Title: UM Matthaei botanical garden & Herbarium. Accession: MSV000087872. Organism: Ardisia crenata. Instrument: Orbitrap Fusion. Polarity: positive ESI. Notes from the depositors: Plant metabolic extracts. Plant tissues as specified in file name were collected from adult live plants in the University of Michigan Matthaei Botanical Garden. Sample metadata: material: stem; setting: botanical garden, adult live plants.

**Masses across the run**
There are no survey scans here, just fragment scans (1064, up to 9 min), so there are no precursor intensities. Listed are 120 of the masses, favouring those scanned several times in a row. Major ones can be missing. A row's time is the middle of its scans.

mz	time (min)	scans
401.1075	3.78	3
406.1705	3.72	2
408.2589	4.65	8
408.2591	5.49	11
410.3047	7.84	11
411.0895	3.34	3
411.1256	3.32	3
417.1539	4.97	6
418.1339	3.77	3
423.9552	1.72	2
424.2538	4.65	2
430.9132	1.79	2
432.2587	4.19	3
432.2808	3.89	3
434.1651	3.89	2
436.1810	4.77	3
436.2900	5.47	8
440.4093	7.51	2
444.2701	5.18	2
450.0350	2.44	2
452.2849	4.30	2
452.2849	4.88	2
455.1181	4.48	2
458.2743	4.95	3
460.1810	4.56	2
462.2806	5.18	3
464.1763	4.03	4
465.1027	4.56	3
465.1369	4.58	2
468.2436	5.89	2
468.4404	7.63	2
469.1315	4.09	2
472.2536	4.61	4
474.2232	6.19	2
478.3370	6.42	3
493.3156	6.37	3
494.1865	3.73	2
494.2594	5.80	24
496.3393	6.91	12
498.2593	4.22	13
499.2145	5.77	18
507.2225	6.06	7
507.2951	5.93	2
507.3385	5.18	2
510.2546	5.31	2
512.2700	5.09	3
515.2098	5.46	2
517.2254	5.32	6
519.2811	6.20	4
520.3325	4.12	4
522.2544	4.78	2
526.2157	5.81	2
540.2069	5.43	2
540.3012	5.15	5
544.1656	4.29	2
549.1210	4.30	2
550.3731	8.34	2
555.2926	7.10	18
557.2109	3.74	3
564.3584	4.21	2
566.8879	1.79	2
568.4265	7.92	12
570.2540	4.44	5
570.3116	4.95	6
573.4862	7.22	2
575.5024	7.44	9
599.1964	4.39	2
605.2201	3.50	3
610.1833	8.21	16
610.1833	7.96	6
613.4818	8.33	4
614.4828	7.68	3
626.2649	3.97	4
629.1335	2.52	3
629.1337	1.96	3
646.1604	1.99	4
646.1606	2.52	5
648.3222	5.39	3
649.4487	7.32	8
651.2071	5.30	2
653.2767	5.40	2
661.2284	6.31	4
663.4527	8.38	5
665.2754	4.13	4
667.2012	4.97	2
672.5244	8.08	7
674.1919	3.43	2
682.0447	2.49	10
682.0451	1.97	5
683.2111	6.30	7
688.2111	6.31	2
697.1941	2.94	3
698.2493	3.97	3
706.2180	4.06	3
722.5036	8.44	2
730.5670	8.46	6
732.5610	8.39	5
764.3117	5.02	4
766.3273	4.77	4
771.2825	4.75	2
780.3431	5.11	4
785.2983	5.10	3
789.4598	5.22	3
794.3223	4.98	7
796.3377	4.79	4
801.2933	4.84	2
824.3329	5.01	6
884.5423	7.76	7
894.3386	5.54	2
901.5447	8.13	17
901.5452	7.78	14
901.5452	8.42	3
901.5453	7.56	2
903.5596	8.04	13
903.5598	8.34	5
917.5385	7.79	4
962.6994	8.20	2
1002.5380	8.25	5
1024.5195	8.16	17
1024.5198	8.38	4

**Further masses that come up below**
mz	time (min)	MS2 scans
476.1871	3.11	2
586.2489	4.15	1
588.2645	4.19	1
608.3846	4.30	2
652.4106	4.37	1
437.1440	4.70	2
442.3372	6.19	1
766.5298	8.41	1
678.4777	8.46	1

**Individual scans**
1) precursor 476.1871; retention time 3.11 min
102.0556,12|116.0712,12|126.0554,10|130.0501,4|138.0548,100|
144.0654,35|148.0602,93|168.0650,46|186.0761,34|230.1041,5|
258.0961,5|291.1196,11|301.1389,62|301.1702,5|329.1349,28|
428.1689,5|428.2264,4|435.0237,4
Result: Putatively (anNAM)-Ae (C19H29N3O11, [M+H]+): CC(=O)NC1C2OCC(O2)C(O)C1OC(C)C(=O)NC(C)C(=O)NC(CCC(=O)O)C(=O)O. Class: Organic acids and derivatives / Carboxylic acids and derivatives.
Annotated peaks: m/z 329.1349 C14H21N2O7+ (piece *C(=O)C(C)NC(=O)C(C)OC1C(O)C2COC(O2)C1NC(C)=O) | m/z 301.1389 C13H21N2O6+ (piece *C(C)NC(=O)C(C)OC1C(O)C2COC(O2)C1NC(C)=O) | m/z 186.0761 C8H12NO4+ (piece *C1C(O)C2COC(O2)C1NC(C)=O) | m/z 168.0650 C8H10NO3+ | m/z 148.0602 C5H10NO4+ (piece *NC(CCC(=O)O)C(=O)O) | m/z 144.0654 C6H10NO3+ | m/z 138.0548 C7H8NO2+ | m/z 130.0501 C5H8NO3+ | m/z 126.0554 C6H8NO2+ | m/z 116.0712 C5H10NO2+ | m/z 102.0556 C4H8NO2+

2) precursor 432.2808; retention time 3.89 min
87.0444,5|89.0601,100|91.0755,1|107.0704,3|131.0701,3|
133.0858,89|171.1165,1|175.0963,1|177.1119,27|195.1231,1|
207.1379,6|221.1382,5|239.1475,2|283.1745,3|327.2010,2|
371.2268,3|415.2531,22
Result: [M+NH4]+ of C18H38O10, probably Nonaethylene glycol, OCCOCCOCCOCCOCCOCCOCCOCCOCCO. Estimated probability 0.88. Likely class: Organooxygen compounds.
Annotated peaks: m/z 415.2531 C18H39O10+ | m/z 221.1382 C10H21O5+ (piece *CCOCCOCCOCCOCCO) | m/z 207.1379 C13H19O2+ | m/z 177.1119 C8H17O4+ (piece *CCOCCOCCOCCO) | m/z 133.0858 C6H13O3+ (piece *CCOCCOCCO) | m/z 89.0601 C4H9O2+ (piece *CCOCCO) | m/z 87.0444 C4H7O2+
Ranked candidates for C18H38O10 [M+NH4]+: Nonaethylene glycol, OCCOCCOCCOCCOCCOCCOCCOCCOCCO, p=0.88 | not listed, p=0.12

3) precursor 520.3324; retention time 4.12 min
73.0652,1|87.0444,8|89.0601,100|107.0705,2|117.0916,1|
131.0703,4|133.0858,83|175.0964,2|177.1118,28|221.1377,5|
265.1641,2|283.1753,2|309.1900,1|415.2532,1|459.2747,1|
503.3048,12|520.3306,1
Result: Putatively undecaethylene glycol (C22H46O12, [M+NH4]+): OCCOCCOCCOCCOCCOCCOCCOCCOCCOCCOCCO. Belongs to Organic oxygen compounds / Organooxygen compounds.
Annotated peaks: m/z 520.3306 C22H50NO12+ (precursor) | m/z 503.3048 C22H47O12+ | m/z 221.1377 C10H21O5+ (piece *CCOCCOCCOCCOCCO) | m/z 177.1118 C8H17O4+ (piece *CCOCCOCCOCCO) | m/z 175.0964 C8H15O4+ | m/z 133.0858 C6H13O3+ (piece *CCOCCOCCO) | m/z 131.0703 C6H11O3+ | m/z 89.0601 C4H9O2+ (piece *CCOCCO) | m/z 87.0444 C4H7O2+ | m/z 73.0652 C4H9O+

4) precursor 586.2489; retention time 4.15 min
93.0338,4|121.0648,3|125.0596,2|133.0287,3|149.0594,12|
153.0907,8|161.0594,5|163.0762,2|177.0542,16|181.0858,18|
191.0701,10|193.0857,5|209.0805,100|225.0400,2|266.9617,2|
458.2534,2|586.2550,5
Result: [M+NH4]+ of C27H36O13; a weak lead is Citrusin B, COc1cc(C(O)C(CO)Oc2c(OC)cc(C=CCO)cc2OC)ccc1OC1OC(CO)C(O)C(O)C1O or something close to it. Estimated probability 0.52.
Annotated peaks: m/z 586.2550 C27H40NO13+ (precursor) | m/z 209.0805 C11H13O4+ | m/z 193.0857 C11H13O3+ | m/z 191.0701 C11H11O3+ | m/z 181.0858 C10H13O3+ | m/z 177.0542 C10H9O3+ | m/z 161.0594 C10H9O2+ | m/z 153.0907 C9H13O2+ | m/z 149.0594 C9H9O2+ | m/z 93.0338 C6H5O+
Ranked candidates for C27H36O13 [M+NH4]+: Citrusin B, COc1cc(C(O)C(CO)Oc2c(OC)cc(C=CCO)cc2OC)ccc1OC1OC(CO)C(O)C(O)C1O, p=0.30 | Guaiacylglycerol beta-sinapyl ether 7-O-glucoside, COc1cc(C(OC2OC(CO)C(O)C(O)C2O)C(CO)Oc2c(OC)cc(C=CCO)cc2OC)ccc1O, p=0.11 | COc1cc(C(O)C(CO)Oc2c(OC)cc(C=CCOC3OC(CO)C(O)C(O)C3O)cc2OC)ccc1O, p=0.03 | not listed, p=0.56

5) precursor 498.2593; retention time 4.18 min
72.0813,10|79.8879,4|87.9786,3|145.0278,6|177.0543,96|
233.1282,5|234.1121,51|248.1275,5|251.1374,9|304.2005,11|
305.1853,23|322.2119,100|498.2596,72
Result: [M+H]+ of Di-feruloyl-spermidine (C27H35N3O6); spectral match. COc1cc(C=CC(=O)NCCCCNCCCNC(=O)C=Cc2ccc(O)c(OC)c2)ccc1O. Compound class: Phenols.
Annotated peaks: m/z 498.2596 C27H36N3O6+ (precursor) | m/z 322.2119 C17H28N3O3+ | m/z 305.1853 C17H25N2O3+ | m/z 234.1121 C13H16NO3+ (piece *CCCNC(=O)C=Cc1ccc(O)c(OC)c1) | m/z 177.0543 C10H9O3+ feruloyl acylium | m/z 145.0278 C9H5O2+

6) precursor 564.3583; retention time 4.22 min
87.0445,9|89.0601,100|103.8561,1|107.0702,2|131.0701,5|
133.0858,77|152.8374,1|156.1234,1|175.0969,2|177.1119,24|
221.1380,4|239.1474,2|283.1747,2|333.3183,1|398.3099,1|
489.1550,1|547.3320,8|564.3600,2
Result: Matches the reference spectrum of dodecaethylene glycol. Formula C24H50O13, ion [M+NH4]+, structure OCCOCCOCCOCCOCCOCCOCCOCCOCCOCCOCCOCCO. Class: Organic oxygen compounds / Organooxygen compounds.
Annotated peaks: m/z 564.3600 C24H54NO13+ (precursor) | m/z 547.3320 C24H51O13+ | m/z 221.1380 C10H21O5+ (piece *CCOCCOCCOCCOCCO) | m/z 177.1119 C8H17O4+ (piece *CCOCCOCCOCCO) | m/z 175.0969 C8H15O4+ | m/z 133.0858 C6H13O3+ (piece *CCOCCOCCO) | m/z 131.0701 C6H11O3+ | m/z 89.0601 C4H9O2+ (piece *CCOCCO) | m/z 87.0445 C4H7O2+

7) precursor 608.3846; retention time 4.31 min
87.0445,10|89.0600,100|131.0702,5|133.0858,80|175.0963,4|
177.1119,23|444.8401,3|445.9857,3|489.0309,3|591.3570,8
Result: Tentative: HO-PEG13-OH (C26H54O14, [M+NH4]+), OCCOCCOCCOCCOCCOCCOCCOCCOCCOCCOCCOCCOCCO, or a close isomer.
Annotated peaks: m/z 177.1119 C8H17O4+ | m/z 133.0858 C6H13O3+ | m/z 89.0600 C4H9O2+ | m/z 87.0445 C4H7O2+

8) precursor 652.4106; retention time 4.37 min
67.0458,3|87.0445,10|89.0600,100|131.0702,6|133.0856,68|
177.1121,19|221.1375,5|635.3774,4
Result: [M+NH4]+ of C28H58O15. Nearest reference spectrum HO-PEG14-OH, OCCOCCOCCOCCOCCOCCOCCOCCOCCOCCOCCOCCOCCOCCO; the fit is partial, so an isomer is as likely.
Annotated peaks: m/z 221.1375 C10H21O5+ | m/z 177.1121 C8H17O4+ | m/z 133.0856 C6H13O3+ | m/z 131.0702 C6H11O3+ | m/z 89.0600 C4H9O2+ | m/z 87.0445 C4H7O2+

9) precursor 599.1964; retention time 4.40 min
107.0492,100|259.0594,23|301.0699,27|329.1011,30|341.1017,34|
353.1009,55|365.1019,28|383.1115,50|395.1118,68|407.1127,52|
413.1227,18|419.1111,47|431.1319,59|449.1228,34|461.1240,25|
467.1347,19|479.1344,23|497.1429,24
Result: [M+H]+ of C27H34O15, probably Phloretin + C-Hex, C-Hex, O=C(CCc1ccc(O)cc1)c1c(O)c(C2OC(CO)C(O)C(O)C2O)c(O)c(C2OC(CO)C(O)C(O)C2O)c1O.

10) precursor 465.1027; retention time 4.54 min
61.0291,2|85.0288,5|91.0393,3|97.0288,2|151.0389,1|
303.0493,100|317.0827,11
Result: [M+H]+ of Hyperoside (C21H20O12); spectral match. O=c1c(OC2OC(CO)C(O)C(O)C2O)c(-c2ccc(O)c(O)c2)oc2cc(O)cc(O)c12 Ambiguous: Isoquercitroside (O=c1c(OC2OC(C(O)CO)C(O)C2O)c(-c2ccc(O)c(O)c2)oc2cc(O)cc(O)c12) fits too. (Phenylpropanoids and polyketides / Flavonoids).
Annotated peaks: m/z 303.0493 C15H11O7+ | m/z 97.0288 C5H5O2+ | m/z 91.0393 C3H7O3+ | m/z 85.0288 C4H5O2+ | m/z 61.0291 C2H5O2+

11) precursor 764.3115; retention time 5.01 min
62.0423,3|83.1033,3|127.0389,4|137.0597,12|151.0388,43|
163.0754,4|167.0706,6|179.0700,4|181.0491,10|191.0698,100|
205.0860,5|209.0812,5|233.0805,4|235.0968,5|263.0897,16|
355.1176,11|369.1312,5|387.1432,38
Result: [M+NH4]+ of C37H46O16; a weak lead is COc1cc(C2OC(c3cc(OC)c(OC(CO)C(O)c4ccc(OC5OC(CO)C(O)C(O)C5O)c(OC)c4)c(OC)c3)C3COCC23)ccc1O or something close to it. Estimated probability 0.52. Likely class: Lignan glycosides.
Annotated peaks: m/z 387.1432 C21H23O7+ | m/z 355.1176 C20H19O6+ | m/z 235.0968 C13H15O4+ | m/z 233.0805 C13H13O4+ | m/z 209.0812 C11H13O4+ | m/z 205.0860 C12H13O3+ | m/z 191.0698 C11H11O3+ | m/z 181.0491 C9H9O4+ | m/z 179.0700 C10H11O3+ | m/z 167.0706 C9H11O3+ | m/z 163.0754 C10H11O2+ | m/z 151.0388 C8H7O3+ | m/z 137.0597 C8H9O2+

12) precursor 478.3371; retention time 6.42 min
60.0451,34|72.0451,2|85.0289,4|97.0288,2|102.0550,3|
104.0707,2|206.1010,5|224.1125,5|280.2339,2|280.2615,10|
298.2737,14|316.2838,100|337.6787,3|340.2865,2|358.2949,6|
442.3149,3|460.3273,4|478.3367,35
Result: Tentatively the lipid HexCer 18:0;O2 (C24H47NO8, [M+H]+). Estimated probability 0.62.
Annotated peaks: m/z 478.3367 C24H48NO8+ (precursor) | m/z 460.3273 C24H46NO7+ | m/z 358.2949 C20H40NO4+ | m/z 316.2838 C18H38NO3+ | m/z 298.2737 C18H36NO2+ | m/z 224.1125 C8H18NO6+ | m/z 85.0289 C4H5O2+ | m/z 60.0451 C2H6NO+

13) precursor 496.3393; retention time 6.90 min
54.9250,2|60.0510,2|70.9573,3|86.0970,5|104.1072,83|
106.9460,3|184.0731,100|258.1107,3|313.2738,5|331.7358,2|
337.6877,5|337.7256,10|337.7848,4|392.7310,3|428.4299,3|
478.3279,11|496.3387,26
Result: Fragments are those of a lysophosphatidylcholine. Mass fits LPC 16:0, C24H50NO7P, as [M+H]+.
Annotated peaks: m/z 496.3387 C24H51NO7P+ (precursor) | m/z 478.3279 C24H49NO6P+ | m/z 313.2738 C19H37O3+ | m/z 184.0731 C5H15NO4P+ | m/z 104.1072 C5H14NO+ | m/z 86.0970 C5H12N+

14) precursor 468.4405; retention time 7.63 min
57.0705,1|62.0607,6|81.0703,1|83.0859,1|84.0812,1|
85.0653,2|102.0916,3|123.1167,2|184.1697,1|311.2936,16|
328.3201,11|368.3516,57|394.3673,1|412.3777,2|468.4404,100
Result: [M+H]+ of C29H57NO3; probably CCCCCCCCCCCCCCCCCC(=O)OCCN1C(C)(C)CC(O)CC1(C)C or a near isomer. Estimated probability 0.71. Likely class: Fatty Acyls.
Annotated peaks: m/z 468.4404 C29H58NO3+ (precursor) | m/z 368.3516 C23H46NO2+ | m/z 328.3201 C20H42NO2+ | m/z 311.2936 C20H39O2+ | m/z 102.0916 C5H12NO+ | m/z 62.0607 C2H8NO+

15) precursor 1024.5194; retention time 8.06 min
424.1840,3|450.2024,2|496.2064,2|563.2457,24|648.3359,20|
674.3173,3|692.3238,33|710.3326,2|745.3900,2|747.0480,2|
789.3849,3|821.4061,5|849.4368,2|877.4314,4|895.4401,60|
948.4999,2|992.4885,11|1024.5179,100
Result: [M+Na]+ of C49H75N7O15; probably C=C1C(=O)NC(C)C(=O)N(C)C(C)C(=O)NC(C(OC(=O)C(NC(=O)CC)C(O)C(C)C)C(C)C)C(=O)N(C)C(C(C)OC)C(=O)OC(C(C)C)C(NC(C)=O)C(=O)OC(Cc2ccccc2)C(=O)N1C or a near isomer. Estimated probability 0.89.
Annotated peaks: m/z 1024.5179 C49H75N7NaO15+ (precursor) | m/z 895.4401 C43H64N6NaO13+ | m/z 877.4314 C43H62N6NaO12+
Ranked candidates for C49H75N7O15 [M+Na]+: C=C1C(=O)NC(C)C(=O)N(C)C(C)C(=O)NC(C(OC(=O)C(NC(=O)CC)C(O)C(C)C)C(C)C)C(=O)N(C)C(C(C)OC)C(=O)OC(C(C)C)C(NC(C)=O)C(=O)OC(Cc2ccccc2)C(=O)N1C, p=0.36 | C=C(C(=O)NC(C)C(=O)N(C)C(C)C(=O)NC(C(=O)N(C)C(C(=O)O)C(C)OC)C(OC(=O)C(NC(=O)CC)C(O)C(C)C)C(C)C)N(C)C(=O)C(Cc1ccccc1)OC(=O)C(=CC(C)C)NC(C)=O, p=0.08 | not listed, p=0.56

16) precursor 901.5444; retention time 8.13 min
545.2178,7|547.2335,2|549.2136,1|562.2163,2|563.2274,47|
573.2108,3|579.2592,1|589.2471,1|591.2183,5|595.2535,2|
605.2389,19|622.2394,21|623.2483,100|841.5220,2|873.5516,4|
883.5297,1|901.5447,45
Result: [M+H]+ of C55H72N4O7; a weak lead is C=CC1=C(C)C2=NC1=CC1=NC(=C(CC)C1=CO)C=c1[nH]c3c(c1C)C(=O)C(O)(C(=O)OC)C=3C1=NC(=C2)C(C)C1CCC(=O)OCC=C(C)CCCC(C)CCCC(C)CCCC(C)C or something close to it. Estimated probability 0.51.
Annotated peaks: m/z 901.5447 C55H73N4O7+ (precursor) | m/z 623.2483 C35H35N4O7+ | m/z 605.2389 C35H33N4O6+ | m/z 563.2274 C33H31N4O5+ | m/z 545.2178 C33H29N4O4+

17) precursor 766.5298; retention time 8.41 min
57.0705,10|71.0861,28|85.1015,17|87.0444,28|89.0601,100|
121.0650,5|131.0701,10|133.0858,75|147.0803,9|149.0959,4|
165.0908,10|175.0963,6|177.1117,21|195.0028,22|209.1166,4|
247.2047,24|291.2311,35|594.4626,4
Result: [M+NH4]+ of C39H72O13; a weak lead is CCCCCCCCCc1ccc(OCCOCCOCCOCCOCCOCCOCCOCCOCCOCCOCCOCCO)cc1 or something close to it. Estimated probability 0.52.
Annotated peaks: m/z 291.2311 C19H31O2+ | m/z 247.2047 C17H27O+ | m/z 177.1117 C8H17O4+ | m/z 175.0963 C8H15O4+ | m/z 165.0908 C10H13O2+ | m/z 147.0803 C10H11O+ | m/z 133.0858 C6H13O3+ | m/z 131.0701 C6H11O3+ | m/z 121.0650 C8H9O+ | m/z 89.0601 C4H9O2+ | m/z 87.0444 C4H7O2+ | m/z 85.1015 C6H13+ | m/z 71.0861 C5H11+ | m/z 57.0705 C4H9+
Ranked candidates for C39H72O13 [M+NH4]+: CCCCCCCCCc1ccc(OCCOCCOCCOCCOCCOCCOCCOCCOCCOCCOCCOCCO)cc1, p=0.33 | CCCCCCC(C)(C)c1ccc(OCCOCCOCCOCCOCCOCCOCCOCCOCCOCCOCCOCCO)cc1, p=0.04 | not listed, p=0.63

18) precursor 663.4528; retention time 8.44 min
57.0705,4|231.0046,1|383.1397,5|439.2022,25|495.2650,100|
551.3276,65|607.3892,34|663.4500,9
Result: Neutral formula C42H63O4P ([M+H]+); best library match Tris(2,4-di-tert-butylphenyl)phosphate, SMILES CC(C)(C)c1ccc(OP(=O)(Oc2ccc(C(C)(C)C)cc2C(C)(C)C)Oc2ccc(C(C)(C)C)cc2C(C)(C)C)c(C(C)(C)C)c1. (Organic acids and derivatives > Organic phosphoric acids and derivatives).
Annotated peaks: m/z 663.4500 C42H64O4P+ (precursor) | m/z 551.3276 C34H48O4P+ | m/z 495.2650 C30H40O4P+ | m/z 439.2022 C26H32O4P+ | m/z 383.1397 C22H24O4P+

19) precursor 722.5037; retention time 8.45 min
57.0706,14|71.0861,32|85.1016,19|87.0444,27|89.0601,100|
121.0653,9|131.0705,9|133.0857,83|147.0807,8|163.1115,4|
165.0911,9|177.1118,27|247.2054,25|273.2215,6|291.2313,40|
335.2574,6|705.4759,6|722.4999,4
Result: [M+NH4]+ of C37H68O12; a weak lead is CCCCCCCCCc1ccc(OCCOCCOCCOCCOCCOCCOCCOCCOCCOCCOCCO)cc1 or something close to it. Estimated probability 0.53. Likely class: Phenol ethers.
Annotated peaks: m/z 722.4999 C37H72NO12+ (precursor) | m/z 335.2574 C21H35O3+ | m/z 291.2313 C19H31O2+ | m/z 273.2215 C19H29O+ | m/z 247.2054 C17H27O+ | m/z 177.1118 C8H17O4+ | m/z 165.0911 C10H13O2+ | m/z 147.0807 C10H11O+ | m/z 133.0857 C6H13O3+ | m/z 131.0705 C6H11O3+ | m/z 121.0653 C8H9O+ | m/z 89.0601 C4H9O2+ | m/z 87.0444 C4H7O2+ | m/z 85.1016 C6H13+ | m/z 71.0861 C5H11+ | m/z 57.0706 C4H9+
Ranked candidates for C37H68O12 [M+NH4]+: CCCCCCCCCc1ccc(OCCOCCOCCOCCOCCOCCOCCOCCOCCOCCOCCO)cc1, p=0.37 | CCCCCCC(C)(C)c1ccc(OCCOCCOCCOCCOCCOCCOCCOCCOCCOCCOCCO)cc1, p=0.11 | CCC(C)CCC(CC)c1ccc(OCCOCCOCCOCCOCCOCCOCCOCCOCCOCCOCCO)cc1, p=0.06 | not listed, p=0.46

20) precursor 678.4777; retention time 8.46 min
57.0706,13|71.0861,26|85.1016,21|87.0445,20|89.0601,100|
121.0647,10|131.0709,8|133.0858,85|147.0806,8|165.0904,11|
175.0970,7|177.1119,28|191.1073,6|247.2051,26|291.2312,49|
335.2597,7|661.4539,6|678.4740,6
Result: [M+NH4]+ of C35H64O11; a weak lead is CCCCCCCCCc1ccc(OCCOCCOCCOCCOCCOCCOCCOCCOCCOCCO)cc1 or something close to it. Estimated probability 0.52.
Annotated peaks: m/z 678.4740 C35H68NO11+ (precursor) | m/z 661.4539 C35H65O11+ | m/z 291.2312 C19H31O2+ | m/z 247.2051 C17H27O+ | m/z 191.1073 C12H15O2+ | m/z 177.1119 C8H17O4+ | m/z 175.0970 C8H15O4+ | m/z 165.0904 C10H13O2+ | m/z 147.0806 C10H11O+ | m/z 133.0858 C6H13O3+ | m/z 131.0709 C6H11O3+ | m/z 121.0647 C8H9O+ | m/z 89.0601 C4H9O2+ | m/z 87.0445 C4H7O2+ | m/z 85.1016 C6H13+ | m/z 71.0861 C5H11+ | m/z 57.0706 C4H9+
Ranked candidates for C35H64O11 [M+NH4]+: CCCCCCCCCc1ccc(OCCOCCOCCOCCOCCOCCOCCOCCOCCOCCO)cc1, p=0.18 | CCCCCCC(C)(C)c1ccc(OCCOCCOCCOCCOCCOCCOCCOCCOCCOCCO)cc1, p=0.14 | CC(C)CC(C)CC(C)c1ccc(OCCOCCOCCOCCOCCOCCOCCOCCOCCOCCO)cc1, p=0.06 | not listed, p=0.62

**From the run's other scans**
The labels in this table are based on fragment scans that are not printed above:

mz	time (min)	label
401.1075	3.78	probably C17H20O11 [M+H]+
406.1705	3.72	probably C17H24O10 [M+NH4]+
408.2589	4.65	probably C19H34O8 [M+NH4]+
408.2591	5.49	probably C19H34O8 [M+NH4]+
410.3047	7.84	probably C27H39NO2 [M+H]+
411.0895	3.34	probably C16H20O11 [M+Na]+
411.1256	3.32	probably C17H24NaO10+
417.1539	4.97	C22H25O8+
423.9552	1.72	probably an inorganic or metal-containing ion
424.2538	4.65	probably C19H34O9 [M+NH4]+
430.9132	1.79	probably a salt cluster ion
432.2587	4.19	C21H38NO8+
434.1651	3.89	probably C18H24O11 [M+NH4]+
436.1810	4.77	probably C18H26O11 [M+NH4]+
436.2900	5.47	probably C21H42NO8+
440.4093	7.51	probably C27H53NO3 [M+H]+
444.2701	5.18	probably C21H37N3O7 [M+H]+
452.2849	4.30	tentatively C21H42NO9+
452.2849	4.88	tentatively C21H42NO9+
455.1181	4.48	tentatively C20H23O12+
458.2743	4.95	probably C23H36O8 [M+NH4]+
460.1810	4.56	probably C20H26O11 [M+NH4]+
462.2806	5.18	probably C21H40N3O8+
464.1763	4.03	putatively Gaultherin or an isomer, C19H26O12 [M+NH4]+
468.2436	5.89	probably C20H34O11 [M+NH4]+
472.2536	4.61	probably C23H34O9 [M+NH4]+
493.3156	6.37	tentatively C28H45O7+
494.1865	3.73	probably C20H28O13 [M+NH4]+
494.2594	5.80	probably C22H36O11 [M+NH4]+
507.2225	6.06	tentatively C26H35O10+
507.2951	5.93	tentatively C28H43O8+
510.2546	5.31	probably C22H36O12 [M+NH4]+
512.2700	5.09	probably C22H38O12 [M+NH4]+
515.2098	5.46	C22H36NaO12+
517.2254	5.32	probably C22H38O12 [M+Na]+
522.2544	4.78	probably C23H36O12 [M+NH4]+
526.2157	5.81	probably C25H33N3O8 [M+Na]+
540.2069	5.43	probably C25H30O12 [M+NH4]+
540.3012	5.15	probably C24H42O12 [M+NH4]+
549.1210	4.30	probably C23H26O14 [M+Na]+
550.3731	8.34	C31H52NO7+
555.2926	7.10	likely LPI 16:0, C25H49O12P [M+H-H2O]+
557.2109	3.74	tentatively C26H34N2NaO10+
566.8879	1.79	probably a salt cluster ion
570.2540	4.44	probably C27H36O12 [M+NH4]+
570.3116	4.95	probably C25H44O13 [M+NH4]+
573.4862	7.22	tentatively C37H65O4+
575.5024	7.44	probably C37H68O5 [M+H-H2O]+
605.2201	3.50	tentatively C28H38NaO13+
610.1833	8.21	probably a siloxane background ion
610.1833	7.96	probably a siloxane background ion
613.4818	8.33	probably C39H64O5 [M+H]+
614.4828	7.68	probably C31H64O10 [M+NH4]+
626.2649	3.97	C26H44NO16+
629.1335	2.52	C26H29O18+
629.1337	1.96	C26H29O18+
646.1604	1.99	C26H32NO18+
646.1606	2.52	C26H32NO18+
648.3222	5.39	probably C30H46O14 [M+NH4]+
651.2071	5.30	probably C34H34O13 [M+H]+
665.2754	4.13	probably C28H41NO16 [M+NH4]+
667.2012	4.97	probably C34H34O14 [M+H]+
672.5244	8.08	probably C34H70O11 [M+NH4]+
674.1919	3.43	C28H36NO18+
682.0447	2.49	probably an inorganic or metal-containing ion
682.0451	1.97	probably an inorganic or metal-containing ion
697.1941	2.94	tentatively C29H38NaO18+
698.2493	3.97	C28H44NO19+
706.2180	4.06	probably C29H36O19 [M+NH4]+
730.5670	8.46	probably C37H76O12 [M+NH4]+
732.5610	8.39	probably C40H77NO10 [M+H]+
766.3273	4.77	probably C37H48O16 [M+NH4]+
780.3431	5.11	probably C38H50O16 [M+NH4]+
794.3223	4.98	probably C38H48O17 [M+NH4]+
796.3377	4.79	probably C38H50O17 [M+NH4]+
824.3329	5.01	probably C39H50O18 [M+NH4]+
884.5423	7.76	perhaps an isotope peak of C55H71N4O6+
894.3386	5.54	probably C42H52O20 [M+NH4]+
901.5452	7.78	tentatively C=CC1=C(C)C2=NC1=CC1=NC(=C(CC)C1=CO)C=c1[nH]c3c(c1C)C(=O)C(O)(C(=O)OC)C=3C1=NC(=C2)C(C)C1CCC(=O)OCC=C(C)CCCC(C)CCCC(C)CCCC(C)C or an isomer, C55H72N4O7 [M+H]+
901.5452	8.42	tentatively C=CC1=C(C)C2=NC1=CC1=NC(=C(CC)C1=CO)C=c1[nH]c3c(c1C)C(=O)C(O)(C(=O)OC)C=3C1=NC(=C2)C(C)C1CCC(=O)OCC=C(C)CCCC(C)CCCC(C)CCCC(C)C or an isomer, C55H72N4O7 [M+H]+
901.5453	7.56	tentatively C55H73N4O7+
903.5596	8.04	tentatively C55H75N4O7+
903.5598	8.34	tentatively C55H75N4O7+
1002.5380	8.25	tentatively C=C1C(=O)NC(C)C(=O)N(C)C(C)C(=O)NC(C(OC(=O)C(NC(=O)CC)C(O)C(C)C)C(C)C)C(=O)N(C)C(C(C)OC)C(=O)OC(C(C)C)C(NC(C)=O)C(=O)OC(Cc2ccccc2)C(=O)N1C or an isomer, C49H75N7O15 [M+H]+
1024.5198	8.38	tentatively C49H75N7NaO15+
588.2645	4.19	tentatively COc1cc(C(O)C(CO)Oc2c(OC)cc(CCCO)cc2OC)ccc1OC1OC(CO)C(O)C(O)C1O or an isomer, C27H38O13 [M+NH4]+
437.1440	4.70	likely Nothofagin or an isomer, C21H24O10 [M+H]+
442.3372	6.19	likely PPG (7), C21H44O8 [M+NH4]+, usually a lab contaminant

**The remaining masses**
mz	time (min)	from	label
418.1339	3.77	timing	probably [M+NH4]+ of the molecule that gives 401.1075 (C17H20O11)
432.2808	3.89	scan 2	likely Nonaethylene glycol, C18H38O10 [M+NH4]+, usually a lab contaminant
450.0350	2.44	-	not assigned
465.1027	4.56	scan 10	putatively Hyperoside or an isomer, C21H20O12 [M+H]+
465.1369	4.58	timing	probably [M+Na]+ of the molecule that gives 460.1810 (C20H26O11)
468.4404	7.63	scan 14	likely CCCCCCCCCCCCCCCCCC(=O)OCCN1C(C)(C)CC(O)CC1(C)C or an isomer, C29H57NO3 [M+H]+, usually a lab contaminant
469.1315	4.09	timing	probably [M+Na]+ of the molecule that gives 464.1763 (putatively Gaultherin or an isomer)
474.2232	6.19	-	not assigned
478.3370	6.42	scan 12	tentatively HexCer 18:0;O2, C24H47NO8 [M+H]+
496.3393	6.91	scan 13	LPC 16:0, C24H50NO7P [M+H]+
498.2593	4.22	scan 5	putatively Di-feruloyl-spermidine, C27H35N3O6 [M+H]+
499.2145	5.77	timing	probably [M+Na]+ of the molecule that gives 494.2594 (C22H36O11)
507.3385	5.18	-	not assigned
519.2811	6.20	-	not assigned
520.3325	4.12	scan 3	putatively undecaethylene glycol, C22H46O12 [M+NH4]+, usually a lab contaminant
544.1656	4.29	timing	probably [M+NH4]+ of the molecule that gives 549.1210 (C23H26O14)
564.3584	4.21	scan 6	putatively dodecaethylene glycol, C24H50O13 [M+NH4]+, usually a lab contaminant
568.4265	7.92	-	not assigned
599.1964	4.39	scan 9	likely Phloretin + C-Hex, C-Hex, C27H34O15 [M+H]+
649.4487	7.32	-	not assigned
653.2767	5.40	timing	probably [M+Na]+ of the molecule that gives 648.3222 (C30H46O14)
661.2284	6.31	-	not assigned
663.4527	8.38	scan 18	putatively Tris(2,4-di-tert-butylphenyl)phosphate, C42H63O4P [M+H]+, usually a lab contaminant
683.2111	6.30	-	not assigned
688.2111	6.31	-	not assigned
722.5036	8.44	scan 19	tentatively CCCCCCCCCc1ccc(OCCOCCOCCOCCOCCOCCOCCOCCOCCOCCOCCO)cc1 or an isomer, C37H68O12 [M+NH4]+, usually a lab contaminant
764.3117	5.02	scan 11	tentatively COc1cc(C2OC(c3cc(OC)c(OC(CO)C(O)c4ccc(OC5OC(CO)C(O)C(O)C5O)c(OC)c4)c(OC)c3)C3COCC23)ccc1O or an isomer, C37H46O16 [M+NH4]+
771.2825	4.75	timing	probably [M+Na]+ of the molecule that gives 766.3273 (C37H48O16)
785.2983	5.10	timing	probably [M+Na]+ of the molecule that gives 780.3431 (C38H50O16)
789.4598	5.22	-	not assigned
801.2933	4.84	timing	probably [M+Na]+ of the molecule that gives 796.3377 (C38H50O17)
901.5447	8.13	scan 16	tentatively C=CC1=C(C)C2=NC1=CC1=NC(=C(CC)C1=CO)C=c1[nH]c3c(c1C)C(=O)C(O)(C(=O)OC)C=3C1=NC(=C2)C(C)C1CCC(=O)OCC=C(C)CCCC(C)CCCC(C)CCCC(C)C or an isomer, C55H72N4O7 [M+H]+
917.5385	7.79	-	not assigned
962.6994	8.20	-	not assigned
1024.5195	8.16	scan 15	likely C=C1C(=O)NC(C)C(=O)N(C)C(C)C(=O)NC(C(OC(=O)C(NC(=O)CC)C(O)C(C)C)C(C)C)C(=O)N(C)C(C(C)OC)C(=O)OC(C(C)C)C(NC(C)=O)C(=O)OC(Cc2ccccc2)C(=O)N1C or an isomer, C49H75N7O15 [M+Na]+
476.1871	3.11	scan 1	putatively (anNAM)-Ae, C19H29N3O11 [M+H]+
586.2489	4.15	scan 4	tentatively Citrusin B or an isomer, C27H36O13 [M+NH4]+
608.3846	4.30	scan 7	tentatively HO-PEG13-OH or an isomer, C26H54O14 [M+NH4]+, usually a lab contaminant
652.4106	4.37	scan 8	tentatively HO-PEG14-OH or an isomer, C28H58O15 [M+NH4]+, usually a lab contaminant
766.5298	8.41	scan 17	tentatively CCCCCCCCCc1ccc(OCCOCCOCCOCCOCCOCCOCCOCCOCCOCCOCCOCCO)cc1 or an isomer, C39H72O13 [M+NH4]+, usually a lab contaminant
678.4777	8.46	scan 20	tentatively CCCCCCCCCc1ccc(OCCOCCOCCOCCOCCOCCOCCOCCOCCOCCO)cc1 or an isomer, C35H64O11 [M+NH4]+, usually a lab contaminant

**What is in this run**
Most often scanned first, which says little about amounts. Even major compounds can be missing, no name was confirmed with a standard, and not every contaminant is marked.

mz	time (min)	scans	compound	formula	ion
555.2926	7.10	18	likely LPI 16:0	C25H49O12P	[M+H-H2O]+
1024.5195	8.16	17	likely C=C1C(=O)NC(C)C(=O)N(C)C(C)C(=O)NC(C(OC(=O)C(NC(=O)CC)C(O)C(C)C)C(C)C)C(=O)N(C)C(C(C)OC)C(=O)OC(C(C)C)C(NC(C)=O)C(=O)OC(Cc2ccccc2)C(=O)N1C or an isomer	C49H75N7O15	[M+Na]+
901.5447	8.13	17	tentatively C=CC1=C(C)C2=NC1=CC1=NC(=C(CC)C1=CO)C=c1[nH]c3c(c1C)C(=O)C(O)(C(=O)OC)C=3C1=NC(=C2)C(C)C1CCC(=O)OCC=C(C)CCCC(C)CCCC(C)CCCC(C)C or an isomer	C55H72N4O7	[M+H]+
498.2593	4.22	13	putatively Di-feruloyl-spermidine	C27H35N3O6	[M+H]+
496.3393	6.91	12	LPC 16:0	C24H50NO7P	[M+H]+
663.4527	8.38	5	putatively Tris(2,4-di-tert-butylphenyl)phosphate, usually a lab contaminant	C42H63O4P	[M+H]+
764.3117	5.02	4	tentatively COc1cc(C2OC(c3cc(OC)c(OC(CO)C(O)c4ccc(OC5OC(CO)C(O)C(O)C5O)c(OC)c4)c(OC)c3)C3COCC23)ccc1O or an isomer	C37H46O16	[M+NH4]+
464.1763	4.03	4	putatively Gaultherin or an isomer	C19H26O12	[M+NH4]+
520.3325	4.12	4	putatively undecaethylene glycol, usually a lab contaminant	C22H46O12	[M+NH4]+
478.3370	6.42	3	tentatively HexCer 18:0;O2	C24H47NO8	[M+H]+
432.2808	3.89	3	likely Nonaethylene glycol, usually a lab contaminant	C18H38O10	[M+NH4]+
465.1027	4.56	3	putatively Hyperoside or an isomer	C21H20O12	[M+H]+
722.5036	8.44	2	tentatively CCCCCCCCCc1ccc(OCCOCCOCCOCCOCCOCCOCCOCCOCCOCCOCCO)cc1 or an isomer, usually a lab contaminant	C37H68O12	[M+NH4]+
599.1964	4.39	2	likely Phloretin + C-Hex, C-Hex	C27H34O15	[M+H]+
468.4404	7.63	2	likely CCCCCCCCCCCCCCCCCC(=O)OCCN1C(C)(C)CC(O)CC1(C)C or an isomer, usually a lab contaminant	C29H57NO3	[M+H]+
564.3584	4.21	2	putatively dodecaethylene glycol, usually a lab contaminant	C24H50O13	[M+NH4]+
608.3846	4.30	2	tentatively HO-PEG13-OH or an isomer, usually a lab contaminant	C26H54O14	[M+NH4]+
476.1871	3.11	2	putatively (anNAM)-Ae	C19H29N3O11	[M+H]+
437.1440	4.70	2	likely Nothofagin or an isomer	C21H24O10	[M+H]+
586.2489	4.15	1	tentatively Citrusin B or an isomer	C27H36O13	[M+NH4]+
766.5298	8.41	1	tentatively CCCCCCCCCc1ccc(OCCOCCOCCOCCOCCOCCOCCOCCOCCOCCOCCOCCO)cc1 or an isomer, usually a lab contaminant	C39H72O13	[M+NH4]+
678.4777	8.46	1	tentatively CCCCCCCCCc1ccc(OCCOCCOCCOCCOCCOCCOCCOCCOCCOCCO)cc1 or an isomer, usually a lab contaminant	C35H64O11	[M+NH4]+
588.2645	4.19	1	tentatively COc1cc(C(O)C(CO)Oc2c(OC)cc(CCCO)cc2OC)ccc1OC1OC(CO)C(O)C(O)C1O or an isomer	C27H38O13	[M+NH4]+
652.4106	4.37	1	tentatively HO-PEG14-OH or an isomer, usually a lab contaminant	C28H58O15	[M+NH4]+
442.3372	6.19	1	likely PPG (7), usually a lab contaminant	C21H44O8	[M+NH4]+